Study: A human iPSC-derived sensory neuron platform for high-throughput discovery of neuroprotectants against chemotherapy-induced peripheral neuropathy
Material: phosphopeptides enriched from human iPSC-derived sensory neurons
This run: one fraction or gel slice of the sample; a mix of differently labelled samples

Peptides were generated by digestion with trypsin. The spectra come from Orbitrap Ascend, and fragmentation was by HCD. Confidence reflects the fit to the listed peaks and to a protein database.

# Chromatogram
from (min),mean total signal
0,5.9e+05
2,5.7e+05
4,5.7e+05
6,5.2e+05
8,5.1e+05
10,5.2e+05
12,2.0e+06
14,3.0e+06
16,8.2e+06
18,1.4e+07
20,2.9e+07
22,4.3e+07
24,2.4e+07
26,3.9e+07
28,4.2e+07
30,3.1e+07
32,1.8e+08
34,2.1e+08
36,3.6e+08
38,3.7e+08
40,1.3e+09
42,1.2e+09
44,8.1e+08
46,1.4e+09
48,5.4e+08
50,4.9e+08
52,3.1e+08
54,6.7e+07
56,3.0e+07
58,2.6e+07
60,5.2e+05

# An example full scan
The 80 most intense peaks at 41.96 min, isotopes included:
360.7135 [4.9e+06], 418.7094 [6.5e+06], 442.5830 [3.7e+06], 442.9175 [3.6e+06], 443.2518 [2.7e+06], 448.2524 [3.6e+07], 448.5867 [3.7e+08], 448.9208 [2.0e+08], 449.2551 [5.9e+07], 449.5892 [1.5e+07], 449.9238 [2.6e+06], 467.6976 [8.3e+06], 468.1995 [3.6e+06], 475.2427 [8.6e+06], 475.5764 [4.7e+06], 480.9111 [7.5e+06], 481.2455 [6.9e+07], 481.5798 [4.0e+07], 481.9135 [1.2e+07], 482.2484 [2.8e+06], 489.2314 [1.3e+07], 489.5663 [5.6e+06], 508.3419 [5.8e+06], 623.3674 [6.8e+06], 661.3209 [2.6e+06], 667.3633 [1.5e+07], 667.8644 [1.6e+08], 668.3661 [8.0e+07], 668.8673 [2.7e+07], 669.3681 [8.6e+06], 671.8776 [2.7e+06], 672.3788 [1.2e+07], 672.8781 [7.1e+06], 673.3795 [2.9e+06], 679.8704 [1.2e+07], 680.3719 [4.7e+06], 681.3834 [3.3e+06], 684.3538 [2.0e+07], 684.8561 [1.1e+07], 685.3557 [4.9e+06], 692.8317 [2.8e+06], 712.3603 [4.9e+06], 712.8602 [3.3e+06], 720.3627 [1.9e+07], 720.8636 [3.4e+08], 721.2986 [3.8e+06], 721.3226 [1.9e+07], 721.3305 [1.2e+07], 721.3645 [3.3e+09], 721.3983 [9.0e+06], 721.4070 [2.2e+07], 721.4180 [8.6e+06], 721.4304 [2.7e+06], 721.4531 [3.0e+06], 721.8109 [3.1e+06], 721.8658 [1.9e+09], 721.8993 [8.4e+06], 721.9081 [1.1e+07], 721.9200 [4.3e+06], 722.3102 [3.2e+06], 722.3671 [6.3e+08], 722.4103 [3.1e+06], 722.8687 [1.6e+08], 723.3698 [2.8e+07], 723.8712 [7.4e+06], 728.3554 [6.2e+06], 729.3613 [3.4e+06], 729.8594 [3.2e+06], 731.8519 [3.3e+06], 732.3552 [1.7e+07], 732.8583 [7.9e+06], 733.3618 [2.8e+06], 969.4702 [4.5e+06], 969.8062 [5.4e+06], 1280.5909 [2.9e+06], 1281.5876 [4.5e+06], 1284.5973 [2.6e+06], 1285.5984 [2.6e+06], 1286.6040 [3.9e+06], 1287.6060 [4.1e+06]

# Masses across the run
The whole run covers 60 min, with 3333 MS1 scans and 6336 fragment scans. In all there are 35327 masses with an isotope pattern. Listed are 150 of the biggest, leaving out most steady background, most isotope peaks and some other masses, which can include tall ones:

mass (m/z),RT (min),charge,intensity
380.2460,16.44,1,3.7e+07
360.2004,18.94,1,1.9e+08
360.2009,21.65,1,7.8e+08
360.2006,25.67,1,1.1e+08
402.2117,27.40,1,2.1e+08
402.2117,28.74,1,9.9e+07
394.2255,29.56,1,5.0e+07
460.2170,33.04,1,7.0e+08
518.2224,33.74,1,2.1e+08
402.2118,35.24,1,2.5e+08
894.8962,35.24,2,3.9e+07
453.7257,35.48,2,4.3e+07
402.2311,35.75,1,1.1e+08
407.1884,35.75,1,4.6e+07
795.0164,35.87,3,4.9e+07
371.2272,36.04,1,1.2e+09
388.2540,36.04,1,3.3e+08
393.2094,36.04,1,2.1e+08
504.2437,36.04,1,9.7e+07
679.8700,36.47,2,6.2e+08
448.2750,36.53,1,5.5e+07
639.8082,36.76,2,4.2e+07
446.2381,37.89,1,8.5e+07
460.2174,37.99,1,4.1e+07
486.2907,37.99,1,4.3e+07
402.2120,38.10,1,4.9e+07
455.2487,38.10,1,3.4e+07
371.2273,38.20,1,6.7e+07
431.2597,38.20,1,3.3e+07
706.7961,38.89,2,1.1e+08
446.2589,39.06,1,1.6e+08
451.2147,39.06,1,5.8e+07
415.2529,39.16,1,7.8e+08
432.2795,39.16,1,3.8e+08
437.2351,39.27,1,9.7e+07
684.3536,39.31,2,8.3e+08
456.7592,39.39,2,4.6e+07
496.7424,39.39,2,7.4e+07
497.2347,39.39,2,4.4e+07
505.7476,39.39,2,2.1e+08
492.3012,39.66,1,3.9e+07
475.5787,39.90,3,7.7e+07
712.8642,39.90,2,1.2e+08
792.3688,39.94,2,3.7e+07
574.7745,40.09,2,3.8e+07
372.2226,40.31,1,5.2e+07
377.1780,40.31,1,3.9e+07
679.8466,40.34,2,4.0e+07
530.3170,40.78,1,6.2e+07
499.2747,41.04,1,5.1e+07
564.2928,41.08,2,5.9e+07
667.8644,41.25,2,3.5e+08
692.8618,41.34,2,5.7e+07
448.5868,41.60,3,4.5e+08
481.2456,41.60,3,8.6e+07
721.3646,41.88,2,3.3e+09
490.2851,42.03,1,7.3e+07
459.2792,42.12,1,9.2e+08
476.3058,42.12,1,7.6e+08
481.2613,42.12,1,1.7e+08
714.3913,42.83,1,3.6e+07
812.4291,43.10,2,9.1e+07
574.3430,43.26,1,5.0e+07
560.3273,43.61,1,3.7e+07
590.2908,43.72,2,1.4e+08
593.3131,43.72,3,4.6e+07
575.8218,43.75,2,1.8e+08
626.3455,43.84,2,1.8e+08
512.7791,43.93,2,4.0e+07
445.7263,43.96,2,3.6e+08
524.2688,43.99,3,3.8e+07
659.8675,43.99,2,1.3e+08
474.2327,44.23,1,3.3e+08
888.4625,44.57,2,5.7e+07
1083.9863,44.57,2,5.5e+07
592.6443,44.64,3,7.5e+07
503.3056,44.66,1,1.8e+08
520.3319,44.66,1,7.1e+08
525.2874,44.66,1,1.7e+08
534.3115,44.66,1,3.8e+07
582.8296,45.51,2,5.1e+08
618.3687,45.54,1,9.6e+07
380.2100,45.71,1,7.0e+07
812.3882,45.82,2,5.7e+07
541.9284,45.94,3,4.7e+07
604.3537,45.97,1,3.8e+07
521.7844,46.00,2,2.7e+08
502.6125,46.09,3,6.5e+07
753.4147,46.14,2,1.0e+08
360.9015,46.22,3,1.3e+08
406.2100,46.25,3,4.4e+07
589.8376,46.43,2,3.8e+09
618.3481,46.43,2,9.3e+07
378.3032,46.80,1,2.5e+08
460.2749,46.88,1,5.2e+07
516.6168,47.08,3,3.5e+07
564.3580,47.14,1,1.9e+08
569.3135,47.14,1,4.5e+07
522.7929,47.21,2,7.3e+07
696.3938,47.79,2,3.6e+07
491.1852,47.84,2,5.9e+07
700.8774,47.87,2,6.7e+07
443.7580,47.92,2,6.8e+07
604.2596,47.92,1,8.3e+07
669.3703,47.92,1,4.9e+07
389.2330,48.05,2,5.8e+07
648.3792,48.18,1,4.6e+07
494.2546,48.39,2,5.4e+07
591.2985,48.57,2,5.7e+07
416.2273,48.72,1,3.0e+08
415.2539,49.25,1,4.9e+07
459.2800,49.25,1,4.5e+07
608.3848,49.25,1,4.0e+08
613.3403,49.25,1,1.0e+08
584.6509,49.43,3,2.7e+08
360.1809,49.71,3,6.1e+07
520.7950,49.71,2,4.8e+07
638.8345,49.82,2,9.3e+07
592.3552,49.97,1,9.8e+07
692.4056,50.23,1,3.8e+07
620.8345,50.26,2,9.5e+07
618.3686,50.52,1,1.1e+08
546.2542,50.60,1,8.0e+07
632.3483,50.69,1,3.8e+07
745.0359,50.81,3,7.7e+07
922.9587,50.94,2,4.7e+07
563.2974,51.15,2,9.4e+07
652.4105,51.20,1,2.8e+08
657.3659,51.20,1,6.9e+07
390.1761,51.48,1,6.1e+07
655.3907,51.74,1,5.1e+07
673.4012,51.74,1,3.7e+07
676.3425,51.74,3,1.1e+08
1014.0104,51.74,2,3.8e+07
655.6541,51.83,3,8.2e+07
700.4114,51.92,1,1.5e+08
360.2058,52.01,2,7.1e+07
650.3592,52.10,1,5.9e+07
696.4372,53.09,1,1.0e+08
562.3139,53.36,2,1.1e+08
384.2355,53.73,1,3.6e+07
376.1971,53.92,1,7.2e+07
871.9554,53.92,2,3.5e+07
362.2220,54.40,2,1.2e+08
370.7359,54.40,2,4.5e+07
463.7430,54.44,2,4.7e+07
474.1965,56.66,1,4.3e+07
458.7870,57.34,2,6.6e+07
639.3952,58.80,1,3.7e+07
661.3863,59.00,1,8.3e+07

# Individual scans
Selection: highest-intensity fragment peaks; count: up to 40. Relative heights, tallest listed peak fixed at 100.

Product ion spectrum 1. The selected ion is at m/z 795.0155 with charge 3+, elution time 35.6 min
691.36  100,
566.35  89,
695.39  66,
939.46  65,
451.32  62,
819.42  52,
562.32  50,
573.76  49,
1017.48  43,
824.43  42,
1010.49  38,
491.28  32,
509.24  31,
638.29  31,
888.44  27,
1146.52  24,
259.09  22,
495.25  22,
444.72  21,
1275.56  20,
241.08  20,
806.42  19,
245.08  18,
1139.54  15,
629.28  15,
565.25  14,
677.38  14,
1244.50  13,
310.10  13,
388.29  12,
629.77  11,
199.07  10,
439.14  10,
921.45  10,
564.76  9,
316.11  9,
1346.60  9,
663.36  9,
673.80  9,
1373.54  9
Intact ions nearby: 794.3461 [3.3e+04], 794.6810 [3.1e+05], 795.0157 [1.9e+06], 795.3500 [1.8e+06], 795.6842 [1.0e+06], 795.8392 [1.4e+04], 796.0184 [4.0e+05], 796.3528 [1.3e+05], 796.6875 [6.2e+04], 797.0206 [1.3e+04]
Candidate: (+304.21)-GEAEQS(+79.97)EEEADEEDK(+304.21)
Confidence: 99%
Explained peaks: y1 (451.32) | y2 (566.35) | y3 (695.39) | y4 (824.43) | y5 (939.46) | y6 (1010.49) | y7 (1139.54) | b2 (491.28) | b3 (562.32) | b4 (691.36) | b5 (819.42) | b8 (1244.50) | b9 (1373.54) | y3-H2O (677.38) | y4-H2O (806.42) | y5-H2O (921.45) | b6-H3PO4 (888.44) | b7-H3PO4 (1017.48) | b8-H3PO4 (1146.52) | b9-H3PO4 (1275.56) | b10-H3PO4 (1346.60) | a4 (663.36) | internal EE-H2O (241.08) | internal DE (245.08) | internal EE (259.09) | internal EAD (316.11)

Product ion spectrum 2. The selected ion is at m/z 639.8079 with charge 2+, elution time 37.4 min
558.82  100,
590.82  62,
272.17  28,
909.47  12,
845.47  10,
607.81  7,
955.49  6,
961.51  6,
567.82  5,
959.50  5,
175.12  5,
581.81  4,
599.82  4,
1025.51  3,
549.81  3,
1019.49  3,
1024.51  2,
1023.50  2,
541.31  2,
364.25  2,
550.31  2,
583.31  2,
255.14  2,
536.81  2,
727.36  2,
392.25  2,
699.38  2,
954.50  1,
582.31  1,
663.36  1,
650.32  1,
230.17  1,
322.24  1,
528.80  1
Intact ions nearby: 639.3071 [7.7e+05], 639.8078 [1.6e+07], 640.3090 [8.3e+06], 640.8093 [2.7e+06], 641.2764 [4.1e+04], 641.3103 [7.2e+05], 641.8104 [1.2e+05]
Candidate: (+304.21)-SM(+15.99)TSLS(+79.97)PR
Confidence: 98%
Explained peaks: y1 (175.12) | y2 (272.17) | b1 (392.25) | b4 (727.36) | y2-NH3 (255.14) | y5-H3PO4 (541.31) | b4-CH4SO (663.36) | b6-H3PO4 (909.47) | a1 (364.25) | prec-H3PO4²⁺ (590.82) | prec-CH4SO²⁺ (607.81)

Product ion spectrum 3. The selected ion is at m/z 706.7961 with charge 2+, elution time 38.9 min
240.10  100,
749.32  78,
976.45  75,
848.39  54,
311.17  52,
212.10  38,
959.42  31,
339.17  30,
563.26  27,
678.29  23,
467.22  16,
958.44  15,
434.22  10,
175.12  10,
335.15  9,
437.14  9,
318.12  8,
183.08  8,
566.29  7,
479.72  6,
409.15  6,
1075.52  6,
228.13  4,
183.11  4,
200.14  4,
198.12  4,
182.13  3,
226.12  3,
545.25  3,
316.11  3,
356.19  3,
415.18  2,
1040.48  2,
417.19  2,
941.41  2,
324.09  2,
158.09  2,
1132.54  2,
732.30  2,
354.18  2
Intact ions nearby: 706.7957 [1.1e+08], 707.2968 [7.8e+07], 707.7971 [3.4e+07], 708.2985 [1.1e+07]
Candidate: (+42.01)-AS(+79.97)GVQVADEVC(+57.02)R
Confidence: 99%
Explained peaks: y1 (175.12) | y2 (335.15) | y3 (434.22) | y4 (563.26) | y5 (678.29) | y6 (749.32) | y7 (848.39) | y8 (976.45) | y9 (1075.52) | y10 (1132.54) | b4 (437.14) | y1-NH3 (158.09) | y2-NH3 (318.12) | y3-NH3 (417.19) | y4-H2O (545.25) | y6-NH3 (732.30) | y8-H2O (958.44) | y8-NH3 (959.42) | y8-H2O²⁺ (479.72) | b2-H3PO4 (183.08) | b3-H3PO4 (240.10) | b4-H3PO4 (339.17) | b5-H3PO4 (467.22) | b6-H3PO4 (566.29) | a4 (409.15) | internal VQ-CO (200.14) | internal VQ (228.13) | internal ADE (316.11) | internal S(+79.97)GV (324.09) | internal VADE (415.18)

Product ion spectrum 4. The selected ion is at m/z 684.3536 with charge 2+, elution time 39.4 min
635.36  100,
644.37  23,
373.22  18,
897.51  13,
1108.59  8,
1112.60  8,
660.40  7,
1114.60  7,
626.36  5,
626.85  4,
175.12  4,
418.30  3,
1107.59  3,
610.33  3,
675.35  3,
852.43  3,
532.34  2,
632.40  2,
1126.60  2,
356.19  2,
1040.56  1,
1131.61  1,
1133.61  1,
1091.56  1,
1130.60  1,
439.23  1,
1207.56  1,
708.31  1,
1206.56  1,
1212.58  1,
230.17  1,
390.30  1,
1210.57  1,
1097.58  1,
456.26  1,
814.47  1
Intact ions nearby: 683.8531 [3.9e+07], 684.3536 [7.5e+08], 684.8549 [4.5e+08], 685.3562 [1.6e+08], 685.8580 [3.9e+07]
Candidate: (+304.21)-LNQPGT(+79.97)PTR
Confidence: 99%
Explained peaks: y1 (175.12) | y3 (373.22) | y6 (708.31) | b1 (418.30) | b2 (532.34) | b3 (660.40) | b5 (814.47) | y3-NH3 (356.19) | y4-H3PO4 (456.26) | y6-H3PO4 (610.33) | y8-H3PO4 (852.43) | b6-H3PO4 (897.51) | a1 (390.30) | a3 (632.40) | prec-H3PO4²⁺ (635.36) | prec-H2O²⁺ (675.35)

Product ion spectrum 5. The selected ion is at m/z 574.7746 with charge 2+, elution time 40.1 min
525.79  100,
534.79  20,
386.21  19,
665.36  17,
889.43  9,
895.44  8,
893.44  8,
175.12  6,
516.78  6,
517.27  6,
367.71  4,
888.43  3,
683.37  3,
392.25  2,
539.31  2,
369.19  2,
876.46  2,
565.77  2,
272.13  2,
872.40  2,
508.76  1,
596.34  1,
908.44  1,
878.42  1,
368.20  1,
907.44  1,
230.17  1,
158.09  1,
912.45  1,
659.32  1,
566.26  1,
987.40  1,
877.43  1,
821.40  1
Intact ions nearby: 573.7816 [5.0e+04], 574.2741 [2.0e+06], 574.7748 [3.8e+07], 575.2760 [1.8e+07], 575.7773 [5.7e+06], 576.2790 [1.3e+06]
Candidate: (+304.21)-SFGS(+79.97)PNR
Confidence: 99%
Explained peaks: y1 (175.12) | y3 (386.21) | b1 (392.25) | b2 (539.31) | b3 (596.34) | y1-NH3 (158.09) | y2-NH3 (272.13) | y3-H2O (368.20) | y3-NH3 (369.19) | y6-H3PO4 (659.32) | b4-H3PO4 (665.36) | b6-H3PO4 (876.46) | prec-H3PO4²⁺ (525.79) | prec-H2O²⁺ (565.77) | prec-NH3²⁺ (566.26)

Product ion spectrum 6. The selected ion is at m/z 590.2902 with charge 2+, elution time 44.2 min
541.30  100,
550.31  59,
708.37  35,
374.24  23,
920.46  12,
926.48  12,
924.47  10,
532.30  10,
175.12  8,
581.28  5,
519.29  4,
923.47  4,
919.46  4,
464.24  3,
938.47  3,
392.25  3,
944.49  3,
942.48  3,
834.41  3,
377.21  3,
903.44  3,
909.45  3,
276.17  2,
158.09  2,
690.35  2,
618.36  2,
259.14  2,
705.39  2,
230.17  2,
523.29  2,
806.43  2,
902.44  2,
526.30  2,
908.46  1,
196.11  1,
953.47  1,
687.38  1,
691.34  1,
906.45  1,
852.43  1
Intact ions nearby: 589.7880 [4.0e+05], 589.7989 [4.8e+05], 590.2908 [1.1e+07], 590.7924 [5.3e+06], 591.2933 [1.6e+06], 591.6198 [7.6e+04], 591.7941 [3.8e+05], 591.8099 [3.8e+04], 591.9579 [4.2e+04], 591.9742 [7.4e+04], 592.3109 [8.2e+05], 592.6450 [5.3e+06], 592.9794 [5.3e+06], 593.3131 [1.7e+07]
Candidate: (+304.21)-S(+79.97)PFSTTR
Confidence: 99%
Explained peaks: y1 (175.12) | y2 (276.17) | y3 (377.21) | y4 (464.24) | y6 (708.37) | y1-NH3 (158.09) | y2-NH3 (259.14) | y6-H2O (690.35) | y6-NH3 (691.34) | b3-H3PO4 (618.36) | b4-H3PO4 (705.39) | b5-H3PO4 (806.43) | prec-H3PO4²⁺ (541.30) | prec-H2O²⁺ (581.28)

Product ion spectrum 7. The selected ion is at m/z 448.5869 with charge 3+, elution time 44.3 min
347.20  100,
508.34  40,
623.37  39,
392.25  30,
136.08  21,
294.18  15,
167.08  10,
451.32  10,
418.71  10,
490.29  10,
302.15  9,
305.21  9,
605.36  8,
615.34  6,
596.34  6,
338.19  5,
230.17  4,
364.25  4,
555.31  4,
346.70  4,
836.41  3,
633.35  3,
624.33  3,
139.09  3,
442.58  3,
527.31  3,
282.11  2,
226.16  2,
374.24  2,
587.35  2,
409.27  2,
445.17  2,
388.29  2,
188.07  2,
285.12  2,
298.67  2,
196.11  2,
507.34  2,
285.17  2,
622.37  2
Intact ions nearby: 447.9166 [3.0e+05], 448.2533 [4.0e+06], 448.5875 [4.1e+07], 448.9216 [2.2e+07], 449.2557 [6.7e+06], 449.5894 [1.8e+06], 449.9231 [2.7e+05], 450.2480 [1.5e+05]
Candidate: (+304.21)-SPEMSGK(+304.21)
Confidence: 60%
Explained peaks: y1 (451.32) | y1²⁺ (226.16) | y2 (508.34) | b1 (392.25) | b5 (836.41) | a1 (364.25) | prec-H2O³⁺ (442.58) | cleaved tag (305.21)

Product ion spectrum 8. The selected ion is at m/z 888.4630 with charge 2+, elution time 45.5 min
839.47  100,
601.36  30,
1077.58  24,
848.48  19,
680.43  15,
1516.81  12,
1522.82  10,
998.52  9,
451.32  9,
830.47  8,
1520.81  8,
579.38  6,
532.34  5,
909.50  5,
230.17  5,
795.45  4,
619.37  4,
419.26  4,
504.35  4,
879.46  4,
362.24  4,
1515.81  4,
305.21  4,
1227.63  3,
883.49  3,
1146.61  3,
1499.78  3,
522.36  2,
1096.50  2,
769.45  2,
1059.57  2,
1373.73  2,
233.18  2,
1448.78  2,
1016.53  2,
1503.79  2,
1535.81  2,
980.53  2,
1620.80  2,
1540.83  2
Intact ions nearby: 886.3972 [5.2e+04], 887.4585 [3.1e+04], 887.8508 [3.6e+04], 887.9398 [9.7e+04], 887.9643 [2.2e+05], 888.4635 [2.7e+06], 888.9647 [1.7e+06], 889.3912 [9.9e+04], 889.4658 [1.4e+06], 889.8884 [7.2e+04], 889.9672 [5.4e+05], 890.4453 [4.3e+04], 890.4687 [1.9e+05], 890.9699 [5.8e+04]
Candidate: (+304.21)-GGLS(+79.97)PANDTGAK(+304.21)
Confidence: 99%
Explained peaks: y1 (451.32) | y2 (522.36) | y3 (579.38) | y4 (680.43) | y5 (795.45) | y6 (909.50) | y7 (980.53) | y8 (1077.58) | b1 (362.24) | b2 (419.26) | b3 (532.34) | b8 (1096.50) | y8-H2O (1059.57) | y9-H3PO4 (1146.61) | b4-H3PO4 (601.36) | b6-H3PO4 (769.45) | b7-H3PO4 (883.49) | b8-H3PO4 (998.52) | b11-H3PO4 (1227.63) | a3 (504.35) | prec-H3PO4²⁺ (839.47) | prec-H2O²⁺ (879.46) | cleaved tag (305.21)

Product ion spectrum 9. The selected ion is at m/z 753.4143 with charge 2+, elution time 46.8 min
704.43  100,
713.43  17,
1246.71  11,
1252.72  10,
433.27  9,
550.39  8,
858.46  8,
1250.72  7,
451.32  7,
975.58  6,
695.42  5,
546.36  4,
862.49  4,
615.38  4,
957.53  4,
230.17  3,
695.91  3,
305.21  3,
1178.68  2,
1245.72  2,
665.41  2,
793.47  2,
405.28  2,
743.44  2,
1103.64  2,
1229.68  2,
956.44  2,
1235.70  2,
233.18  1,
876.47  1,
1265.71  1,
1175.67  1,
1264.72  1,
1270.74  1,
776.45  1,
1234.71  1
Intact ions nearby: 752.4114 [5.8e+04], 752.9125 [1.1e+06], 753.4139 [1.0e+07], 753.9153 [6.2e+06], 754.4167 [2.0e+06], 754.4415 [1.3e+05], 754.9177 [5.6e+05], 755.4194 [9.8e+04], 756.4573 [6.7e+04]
Candidate: (+304.21)-QIS(+79.97)QDVK(+304.21)
Confidence: 99%
Explained peaks: y1 (451.32) | y2 (550.39) | y3 (665.41) | y4 (793.47) | b1 (433.27) | b2 (546.36) | b5 (956.44) | y4-NH3 (776.45) | y5-H3PO4 (862.49) | y6-H3PO4 (975.58) | b3-H3PO4 (615.38) | b4-H3PO4 (743.44) | b5-H3PO4 (858.46) | b6-H3PO4 (957.53) | a1 (405.28) | prec-H3PO4²⁺ (704.43) | cleaved tag (305.21)

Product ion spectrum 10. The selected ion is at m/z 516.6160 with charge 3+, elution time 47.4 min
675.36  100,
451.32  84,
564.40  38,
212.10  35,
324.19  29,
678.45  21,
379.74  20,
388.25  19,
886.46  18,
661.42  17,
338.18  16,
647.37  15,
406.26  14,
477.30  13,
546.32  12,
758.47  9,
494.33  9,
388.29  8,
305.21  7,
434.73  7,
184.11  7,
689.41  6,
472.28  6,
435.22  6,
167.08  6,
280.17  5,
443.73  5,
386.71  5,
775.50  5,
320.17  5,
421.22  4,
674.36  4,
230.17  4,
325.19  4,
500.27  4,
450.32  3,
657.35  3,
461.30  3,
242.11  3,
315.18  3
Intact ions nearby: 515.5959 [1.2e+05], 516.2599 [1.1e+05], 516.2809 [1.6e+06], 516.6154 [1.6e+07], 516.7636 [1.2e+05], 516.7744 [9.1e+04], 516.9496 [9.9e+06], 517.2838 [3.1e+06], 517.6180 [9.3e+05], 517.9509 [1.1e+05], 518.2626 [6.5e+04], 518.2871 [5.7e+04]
Candidate: (+304.21)-TAS(+79.97)EPNLK(+304.21)
Confidence: 99%
Explained peaks: y1 (451.32) | y2 (564.40) | y3 (678.45) | y4 (775.50) | y4²⁺ (388.25) | b1 (406.26) | b2 (477.30) | y3-NH3 (661.42) | y4-NH3 (758.47) | y4-NH3²⁺ (379.74) | b3-H3PO4 (546.32) | b4-H3PO4 (675.36) | b6-H3PO4 (886.46) | internal PN-CO (184.11) | internal PN (212.10) | internal PNL (325.19) | cleaved tag (305.21)

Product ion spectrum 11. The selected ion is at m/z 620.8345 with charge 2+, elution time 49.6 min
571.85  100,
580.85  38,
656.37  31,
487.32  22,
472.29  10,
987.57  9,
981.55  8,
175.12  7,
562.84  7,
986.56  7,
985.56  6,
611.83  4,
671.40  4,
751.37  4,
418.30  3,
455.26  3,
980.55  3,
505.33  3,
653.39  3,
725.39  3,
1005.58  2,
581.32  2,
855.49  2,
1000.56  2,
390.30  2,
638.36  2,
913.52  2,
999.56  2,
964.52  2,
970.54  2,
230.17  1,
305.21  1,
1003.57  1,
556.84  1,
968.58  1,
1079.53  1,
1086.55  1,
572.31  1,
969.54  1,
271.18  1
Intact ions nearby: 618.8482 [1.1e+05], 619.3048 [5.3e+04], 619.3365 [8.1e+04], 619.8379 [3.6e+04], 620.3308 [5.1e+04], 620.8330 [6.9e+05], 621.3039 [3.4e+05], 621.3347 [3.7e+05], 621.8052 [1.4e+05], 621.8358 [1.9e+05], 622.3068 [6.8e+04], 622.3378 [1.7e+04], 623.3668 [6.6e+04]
Candidate: (+304.21)-LS(+79.97)PSPSLR
Confidence: 98%
Explained peaks: y1 (175.12) | y4 (472.29) | y6 (656.37) | b1 (418.30) | y2-NH3 (271.18) | y4-NH3 (455.26) | y6-H2O (638.36) | y7-H3PO4 (725.39) | b2-H3PO4 (487.32) | b4-H3PO4 (671.40) | b4-H2O (751.37) | b6-H3PO4 (855.49) | b7-H3PO4 (968.58) | a1 (390.30) | prec-H3PO4²⁺ (571.85) | prec-H2O²⁺ (611.83) | cleaved tag (305.21)

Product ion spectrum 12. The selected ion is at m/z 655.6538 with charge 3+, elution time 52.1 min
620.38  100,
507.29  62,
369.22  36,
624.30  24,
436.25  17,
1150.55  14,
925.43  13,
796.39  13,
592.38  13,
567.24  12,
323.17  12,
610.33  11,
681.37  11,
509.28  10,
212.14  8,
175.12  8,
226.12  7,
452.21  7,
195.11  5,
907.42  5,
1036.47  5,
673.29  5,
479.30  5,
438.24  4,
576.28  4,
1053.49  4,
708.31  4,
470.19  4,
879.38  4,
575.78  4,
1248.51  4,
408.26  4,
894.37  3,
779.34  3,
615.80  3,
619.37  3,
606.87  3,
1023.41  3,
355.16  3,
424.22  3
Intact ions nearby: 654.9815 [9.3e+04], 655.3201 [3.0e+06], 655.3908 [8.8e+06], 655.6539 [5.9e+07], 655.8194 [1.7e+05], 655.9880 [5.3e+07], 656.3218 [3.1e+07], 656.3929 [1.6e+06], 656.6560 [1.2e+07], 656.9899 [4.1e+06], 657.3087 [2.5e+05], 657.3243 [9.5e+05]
Candidate: (+304.21)-MALPPQEDATAS(+79.97)PPR
Confidence: 99%
Explained peaks: y1 (175.12) | y3 (369.22) | y6 (708.31) | y7 (779.34) | y8 (894.37) | y9 (1023.41) | y11 (1248.51) | y12²⁺ (673.29) | b1 (436.25) | b2 (507.29) | b3 (620.38) | y4-H3PO4 (438.24) | y5-H3PO4 (509.28) | y6-H3PO4 (610.33) | y7-H3PO4 (681.37) | y8-H3PO4 (796.39) | y9-H3PO4 (925.43) | y10-H3PO4 (1053.49) | y10-H2O²⁺ (567.24) | y11-H3PO4 (1150.55) | y11-H3PO4²⁺ (575.78) | y12-H3PO4²⁺ (624.30) | a1 (408.26) | a2 (479.30) | a3 (592.38) | internal PP (195.11) | internal PQ (226.12) | internal PPQ (323.17) | internal PQE (355.16) | internal PPQE (452.21) | internal PQED (470.19) | y11-H3PO4²⁺ isotope (576.28)

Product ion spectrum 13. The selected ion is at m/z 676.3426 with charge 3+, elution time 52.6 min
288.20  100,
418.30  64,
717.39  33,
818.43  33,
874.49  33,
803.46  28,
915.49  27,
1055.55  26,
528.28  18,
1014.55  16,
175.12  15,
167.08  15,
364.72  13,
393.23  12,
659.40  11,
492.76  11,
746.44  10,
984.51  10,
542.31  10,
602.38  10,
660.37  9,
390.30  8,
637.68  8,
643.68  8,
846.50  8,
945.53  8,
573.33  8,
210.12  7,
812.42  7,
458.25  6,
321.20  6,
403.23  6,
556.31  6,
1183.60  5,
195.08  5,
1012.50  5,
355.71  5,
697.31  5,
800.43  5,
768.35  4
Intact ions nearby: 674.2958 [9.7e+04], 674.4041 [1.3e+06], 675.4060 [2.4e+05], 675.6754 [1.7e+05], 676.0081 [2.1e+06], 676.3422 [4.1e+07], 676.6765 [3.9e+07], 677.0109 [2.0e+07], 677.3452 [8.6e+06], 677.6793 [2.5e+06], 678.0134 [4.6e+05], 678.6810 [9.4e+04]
Candidate: (+304.21)-LPSGSGAAS(+79.97)PTGSAVDIR
Confidence: 99%
Explained peaks: y1 (175.12) | y2 (288.20) | y3 (403.23) | y5 (573.33) | y6 (660.37) | y7 (717.39) | y8 (818.43) | y9 (915.49) | y9²⁺ (458.25) | b1 (418.30) | b3 (602.38) | b4 (659.40) | b5 (746.44) | b6 (803.46) | b7 (874.49) | b8 (945.53) | y5-NH3 (556.31) | y8-H2O (800.43) | y10-H3PO4 (984.51) | y10-H3PO4²⁺ (492.76) | y11-H3PO4 (1055.55) | y11-H3PO4²⁺ (528.28) | y13-H3PO4 (1183.60) | b9-H3PO4 (1014.55) | a1 (390.30) | a7 (846.50) | prec-H3PO4³⁺ (643.68)

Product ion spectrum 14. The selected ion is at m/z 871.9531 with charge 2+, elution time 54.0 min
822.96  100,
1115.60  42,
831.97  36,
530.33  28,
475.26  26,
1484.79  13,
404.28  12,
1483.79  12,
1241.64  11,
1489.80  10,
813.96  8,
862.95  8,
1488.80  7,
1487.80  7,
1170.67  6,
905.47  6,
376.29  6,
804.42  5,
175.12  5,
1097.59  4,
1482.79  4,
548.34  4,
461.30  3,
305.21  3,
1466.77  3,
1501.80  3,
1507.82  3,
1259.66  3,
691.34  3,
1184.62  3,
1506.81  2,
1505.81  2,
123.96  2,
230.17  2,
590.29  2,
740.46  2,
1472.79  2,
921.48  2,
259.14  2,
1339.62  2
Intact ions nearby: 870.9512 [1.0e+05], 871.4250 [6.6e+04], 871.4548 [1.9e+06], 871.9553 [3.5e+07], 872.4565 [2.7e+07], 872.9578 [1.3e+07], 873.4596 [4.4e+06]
Candidate: (+304.21)-VGS(+79.97)PLTLTDAQTR
Confidence: 99%
Explained peaks: y1 (175.12) | y4 (475.26) | y5 (590.29) | y6 (691.34) | y7 (804.42) | y8 (905.47) | y10 (1115.60) | y12 (1339.62) | b1 (404.28) | b2 (461.30) | y2-NH3 (259.14) | y10-H2O (1097.59) | y11-H3PO4 (1184.62) | y12-H3PO4 (1241.64) | b3-H3PO4 (530.33) | b5-H3PO4 (740.46) | b6-H2O (921.48) | b9-H3PO4 (1170.67) | a1 (376.29) | prec-H3PO4²⁺ (822.96) | prec-H2O²⁺ (862.95) | cleaved tag (305.21)

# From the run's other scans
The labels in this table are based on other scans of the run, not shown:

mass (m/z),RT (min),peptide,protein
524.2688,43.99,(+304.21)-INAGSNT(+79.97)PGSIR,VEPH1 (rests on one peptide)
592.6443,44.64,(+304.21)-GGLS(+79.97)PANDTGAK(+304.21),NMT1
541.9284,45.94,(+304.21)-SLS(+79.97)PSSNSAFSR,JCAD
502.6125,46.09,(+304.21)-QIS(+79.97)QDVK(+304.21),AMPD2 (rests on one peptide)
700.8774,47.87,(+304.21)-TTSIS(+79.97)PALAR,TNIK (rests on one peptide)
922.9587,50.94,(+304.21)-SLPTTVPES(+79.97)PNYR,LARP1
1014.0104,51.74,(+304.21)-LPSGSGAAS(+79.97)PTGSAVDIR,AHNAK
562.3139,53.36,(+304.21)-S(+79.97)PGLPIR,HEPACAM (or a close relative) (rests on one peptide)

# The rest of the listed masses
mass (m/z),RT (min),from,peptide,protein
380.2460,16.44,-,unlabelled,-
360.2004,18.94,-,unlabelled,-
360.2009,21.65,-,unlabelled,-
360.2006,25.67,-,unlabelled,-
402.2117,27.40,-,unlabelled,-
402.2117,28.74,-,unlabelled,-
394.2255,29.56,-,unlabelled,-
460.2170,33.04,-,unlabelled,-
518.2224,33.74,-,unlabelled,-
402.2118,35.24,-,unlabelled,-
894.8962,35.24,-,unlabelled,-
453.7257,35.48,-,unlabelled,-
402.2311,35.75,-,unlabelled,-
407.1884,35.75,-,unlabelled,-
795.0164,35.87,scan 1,(+304.21)-GEAEQS(+79.97)EEEADEEDK(+304.21),MAP1B
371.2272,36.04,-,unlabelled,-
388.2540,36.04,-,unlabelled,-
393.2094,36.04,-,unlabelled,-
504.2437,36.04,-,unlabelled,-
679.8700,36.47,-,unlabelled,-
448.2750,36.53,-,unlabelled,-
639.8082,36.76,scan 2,(+304.21)-SM(+15.99)TSLS(+79.97)PR,WWC1
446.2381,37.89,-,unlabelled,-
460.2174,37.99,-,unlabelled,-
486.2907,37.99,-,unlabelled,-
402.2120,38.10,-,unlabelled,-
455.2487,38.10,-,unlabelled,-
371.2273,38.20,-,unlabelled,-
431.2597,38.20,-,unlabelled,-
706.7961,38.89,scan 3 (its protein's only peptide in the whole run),(+42.01)-AS(+79.97)GVQVADEVC(+57.02)R,DSTN (rests on one peptide)
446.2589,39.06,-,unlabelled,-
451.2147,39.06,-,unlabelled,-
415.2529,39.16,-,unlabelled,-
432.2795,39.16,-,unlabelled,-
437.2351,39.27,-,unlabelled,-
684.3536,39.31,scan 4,(+304.21)-LNQPGT(+79.97)PTR,MAP2K2
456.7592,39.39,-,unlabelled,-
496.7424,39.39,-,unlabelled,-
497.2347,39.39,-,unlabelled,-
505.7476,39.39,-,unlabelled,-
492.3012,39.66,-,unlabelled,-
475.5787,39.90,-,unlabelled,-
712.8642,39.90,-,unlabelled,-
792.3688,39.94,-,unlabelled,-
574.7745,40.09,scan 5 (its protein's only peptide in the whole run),(+304.21)-SFGS(+79.97)PNR,CDK7 (rests on one peptide)
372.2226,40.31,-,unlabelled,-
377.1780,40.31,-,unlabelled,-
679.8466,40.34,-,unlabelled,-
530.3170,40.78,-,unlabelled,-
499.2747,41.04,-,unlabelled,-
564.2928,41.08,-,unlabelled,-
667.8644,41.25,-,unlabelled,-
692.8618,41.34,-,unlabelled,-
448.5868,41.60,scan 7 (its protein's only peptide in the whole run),(+304.21)-SPEMSGK(+304.21) (uncertain),"RAPGEF1, if the peptide is right (rests on one peptide)"
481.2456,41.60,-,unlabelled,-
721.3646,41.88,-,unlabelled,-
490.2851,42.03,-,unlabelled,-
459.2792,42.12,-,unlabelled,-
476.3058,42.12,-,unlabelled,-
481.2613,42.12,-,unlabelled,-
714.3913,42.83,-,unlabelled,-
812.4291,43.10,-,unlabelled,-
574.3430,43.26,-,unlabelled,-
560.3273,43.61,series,"likely an ethoxylated polymer, one of a series with steps of C2H4O",-
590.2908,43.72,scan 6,(+304.21)-S(+79.97)PFSTTR,PJA1
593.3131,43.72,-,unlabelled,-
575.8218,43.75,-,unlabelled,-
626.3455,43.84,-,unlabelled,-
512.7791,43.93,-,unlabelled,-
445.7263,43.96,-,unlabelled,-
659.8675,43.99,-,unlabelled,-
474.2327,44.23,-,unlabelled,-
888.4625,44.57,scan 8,(+304.21)-GGLS(+79.97)PANDTGAK(+304.21),NMT1
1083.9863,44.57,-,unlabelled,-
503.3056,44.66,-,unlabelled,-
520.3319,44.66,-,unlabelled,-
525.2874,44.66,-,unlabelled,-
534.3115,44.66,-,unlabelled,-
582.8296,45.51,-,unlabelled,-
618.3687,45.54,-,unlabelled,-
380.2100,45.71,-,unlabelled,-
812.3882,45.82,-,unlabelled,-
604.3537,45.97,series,"likely an ethoxylated polymer, one of a series with steps of C2H4O",-
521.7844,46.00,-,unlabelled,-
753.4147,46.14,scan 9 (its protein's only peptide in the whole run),(+304.21)-QIS(+79.97)QDVK(+304.21),AMPD2 (rests on one peptide)
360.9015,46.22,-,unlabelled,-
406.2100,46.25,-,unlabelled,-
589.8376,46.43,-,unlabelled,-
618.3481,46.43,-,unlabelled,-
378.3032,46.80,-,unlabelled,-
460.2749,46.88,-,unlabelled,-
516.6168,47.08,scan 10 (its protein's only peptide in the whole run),(+304.21)-TAS(+79.97)EPNLK(+304.21),HDAC4 (or a close relative) (rests on one peptide)
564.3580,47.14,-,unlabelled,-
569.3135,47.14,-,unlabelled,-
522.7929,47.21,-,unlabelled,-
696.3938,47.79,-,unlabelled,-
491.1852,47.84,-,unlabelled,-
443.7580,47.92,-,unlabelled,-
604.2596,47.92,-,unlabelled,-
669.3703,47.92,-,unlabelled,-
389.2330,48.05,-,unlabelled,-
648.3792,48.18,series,"likely an ethoxylated polymer, one of a series with steps of C2H4O",-
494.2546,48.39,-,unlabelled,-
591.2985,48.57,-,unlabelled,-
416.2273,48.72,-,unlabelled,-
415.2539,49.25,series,"likely an ethoxylated polymer, one of a series with steps of C2H4O",-
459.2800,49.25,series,"likely an ethoxylated polymer, one of a series with steps of C2H4O",-
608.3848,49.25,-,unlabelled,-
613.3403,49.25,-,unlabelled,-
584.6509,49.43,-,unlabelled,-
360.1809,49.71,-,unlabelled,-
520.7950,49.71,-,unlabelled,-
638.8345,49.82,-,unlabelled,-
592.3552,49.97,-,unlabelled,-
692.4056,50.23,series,"likely an ethoxylated polymer, one of a series with steps of C2H4O",-
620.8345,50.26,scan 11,(+304.21)-LS(+79.97)PSPSLR,ZC3H13
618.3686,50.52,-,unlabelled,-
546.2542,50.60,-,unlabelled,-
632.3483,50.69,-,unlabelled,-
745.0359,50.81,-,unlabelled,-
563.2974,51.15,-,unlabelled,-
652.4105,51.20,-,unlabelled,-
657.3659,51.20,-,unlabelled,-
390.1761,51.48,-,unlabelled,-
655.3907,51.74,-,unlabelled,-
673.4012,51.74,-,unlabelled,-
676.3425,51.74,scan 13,(+304.21)-LPSGSGAAS(+79.97)PTGSAVDIR,AHNAK
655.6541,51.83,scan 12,(+304.21)-MALPPQEDATAS(+79.97)PPR,SRRM2
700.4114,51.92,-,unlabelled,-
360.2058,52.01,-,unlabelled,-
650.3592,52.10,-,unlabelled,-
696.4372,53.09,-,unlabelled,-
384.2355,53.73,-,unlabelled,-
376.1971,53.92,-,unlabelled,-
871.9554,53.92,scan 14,(+304.21)-VGS(+79.97)PLTLTDAQTR,PKP4
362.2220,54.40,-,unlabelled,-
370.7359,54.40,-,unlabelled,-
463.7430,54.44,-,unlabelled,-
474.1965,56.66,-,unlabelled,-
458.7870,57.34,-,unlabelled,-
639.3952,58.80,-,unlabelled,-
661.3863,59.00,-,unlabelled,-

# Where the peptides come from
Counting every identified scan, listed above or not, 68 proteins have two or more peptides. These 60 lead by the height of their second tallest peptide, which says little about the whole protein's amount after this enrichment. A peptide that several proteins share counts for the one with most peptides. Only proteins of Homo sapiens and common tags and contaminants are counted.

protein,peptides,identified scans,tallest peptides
"Serine/arginine repetitive matrix protein 2 (SRRM2, Q9UQ35)",8,43,8.2e+07 2.8e+07 3.3e+06
"Roundabout homolog 1 (ROBO1, Q9Y6N7)",2,15,2.2e+07 1.5e+07
"Paralemmin-1 (PALM, O75781)",2,24,1.4e+07 1.0e+07
"Spectrin beta chain, non-erythrocytic 1 (SPTBN1, Q01082)",2,14,8.8e+07 7.8e+06
"Protein KIBRA (WWC1, Q8IX03)",2,15,4.2e+07 7.0e+06
"Junctional cadherin 5-associated protein (JCAD, Q9P266)",3,24,4.7e+07 5.1e+06 4.7e+05
"Pleckstrin homology-like domain family B member 1 (PHLDB1, Q86UU1)",2,11,1.9e+07 5.1e+06
"Tubulin alpha-1A chain (TUBA1A, Q71U36) (or a close relative)",2,4,7.4e+06 4.5e+06
"Transcription factor 20 (TCF20, Q9UGU0)",3,7,7.9e+06 3.9e+06 0
"Alpha-adducin (ADD1, P35611)",2,22,1.9e+07 3.8e+06
"MARCKS-related protein (MARCKSL1, P49006)",4,20,9.1e+06 3.4e+06 2.1e+06
"Dual specificity mitogen-activated protein kinase kinase 2 (MAP2K2, P36507)",2,25,8.3e+08 3.2e+06
"Vimentin (VIM, P08670)",4,15,1.1e+07 3.0e+06 1.2e+06
"Tensin-1 (TNS1, Q9HBL0)",2,7,5.1e+06 3.0e+06
"CLK4-associating serine/arginine rich protein (CLASRP, Q8N2M8)",2,3,5.6e+06 2.7e+06
"Nuclear migration protein nudC (NUDC, Q9Y266)",2,9,6.1e+06 2.6e+06
"Microtubule-associated protein 1B (MAP1B, P46821)",5,38,4.9e+07 2.4e+06 1.9e+05
"Thyroid hormone receptor-associated protein 3 (THRAP3, Q9Y2W1)",4,21,3.1e+06 1.8e+06 8.8e+05
"Adenomatous polyposis coli protein (APC, P25054)",4,16,7.2e+06 1.7e+06 1.2e+06
"Insulin receptor substrate 2 (IRS2, Q9Y4H2)",5,14,2.3e+07 1.7e+06 0
"Caveolin-1 (CAV1, Q03135)",2,4,1.5e+07 1.7e+06
"Myristoylated alanine-rich C-kinase substrate (MARCKS, P29966)",3,7,1.1e+07 1.6e+06 3.1e+05
"Transcriptional regulator protein Pur-beta (PURB, Q96QR8)",2,4,1.6e+06 1.5e+06
"Neuroblast differentiation-associated protein AHNAK (AHNAK, Q09666)",2,27,1.1e+08 1.3e+06
"RNA-binding motif protein, X chromosome (RBMX, P38159)",2,18,1.7e+07 1.3e+06
"Plakophilin-4 (PKP4, Q99569)",3,7,3.5e+07 1.2e+06 0
"Serine/arginine repetitive matrix protein 1 (SRRM1, Q8IYB3)",3,4,2.8e+06 1.2e+06 0
"E3 ubiquitin-protein ligase Praja-1 (PJA1, Q8NG27)",2,9,1.4e+08 1.1e+06
"Nestin (NES, P48681)",5,5,1.4e+06 9.2e+05 6.1e+05
"RNA-binding protein 25 (RBM25, P49756)",3,7,2.8e+06 7.9e+05 6.2e+05
"AT-rich interactive domain-containing protein 1A (ARID1A, O14497)",3,5,1.2e+06 7.2e+05 5.7e+05
"Microtubule-associated protein 2 (MAP2, P11137)",4,4,1.2e+06 6.8e+05 1.6e+04
"CLIP-associating protein 1 (CLASP1, Q7Z460)",2,9,9.3e+06 6.3e+05
"Ankyrin-2 (ANK2, Q01484)",2,3,8.0e+05 5.3e+05
"Nuclear factor 1 X-type (NFIX, Q14938)",2,3,1.7e+06 5.0e+05
"Microtubule-associated protein 1A (MAP1A, P78559)",2,3,8.8e+05 4.3e+05
"CD44 antigen (CD44, P16070)",2,2,1.0e+06 3.3e+05
"Ataxin-2 (ATXN2, Q99700)",2,4,7.3e+06 3.2e+05
"Beta-2-syntrophin (SNTB2, Q13425)",2,4,2.5e+06 3.1e+05
"Heterogeneous nuclear ribonucleoproteins C1/C2 (HNRNPC, P07910)",6,7,1.3e+06 2.3e+05 1.6e+05
"TP53-binding protein 1 (TP53BP1, Q12888)",2,2,1.6e+06 2.1e+05
"RNA-binding protein 14 (RBM14, Q96PK6)",2,3,9.9e+06 2.0e+05
"Glycylpeptide N-tetradecanoyltransferase 1 (NMT1, P30419)",2,32,7.5e+07 1.5e+05
"Cdc42 effector protein 4 (CDC42EP4, Q9H3Q1)",2,2,1.3e+06 1.4e+05
"Band 4.1-like protein 1 (EPB41L1, Q9H4G0)",2,4,8.8e+05 9.8e+04
"La-related protein 1 (LARP1, Q6PKG0)",2,17,4.7e+07 8.1e+04
"Translocation protein SEC62 (SEC62, Q99442)",2,6,7.4e+05 5.8e+04
"Cell cycle and apoptosis regulator protein 2 (CCAR2, Q8N163)",2,6,5.5e+06 5.8e+04
"Hepatoma-derived growth factor-related protein 2 (HDGFL2, Q7Z4V5)",2,2,1.7e+05 3.5e+04
"Prelamin-A/C (LMNA, P02545)",2,3,8.6e+06 1.1e+04
"KxDL motif-containing protein 1 (KXD1, Q9BQD3)",2,2,2.6e+05 1.1e+04
"Zinc finger CCCH domain-containing protein 13 (ZC3H13, Q5T200)",2,16,9.5e+07 0
"DENN domain-containing protein 5A (DENND5A, Q6IQ26)",2,13,7.8e+06 0
"Sorbin and SH3 domain-containing protein 1 (SORBS1, Q9BX66)",3,7,5.7e+06 0 0
"Thioredoxin reductase 3 (TXNRD3, Q86VQ6)",2,6,1.7e+05 0
"FERM, ARHGEF and pleckstrin domain-containing protein 1 (FARP1, Q9Y4F1)",2,5,3.2e+06 0
"Casein kinase I isoform delta (CSNK1D, P48730)",2,5,9.7e+05 0
"SAFB-like transcription modulator (SLTM, Q9NWH9)",2,5,0 0
"Serine/Arginine-related protein 53 (RSRC1, Q96IZ7)",2,4,2.3e+05 0
"Actin, cytoplasmic 2 (ACTG1, P63261) (or a close relative)",2,3,3.3e+05 0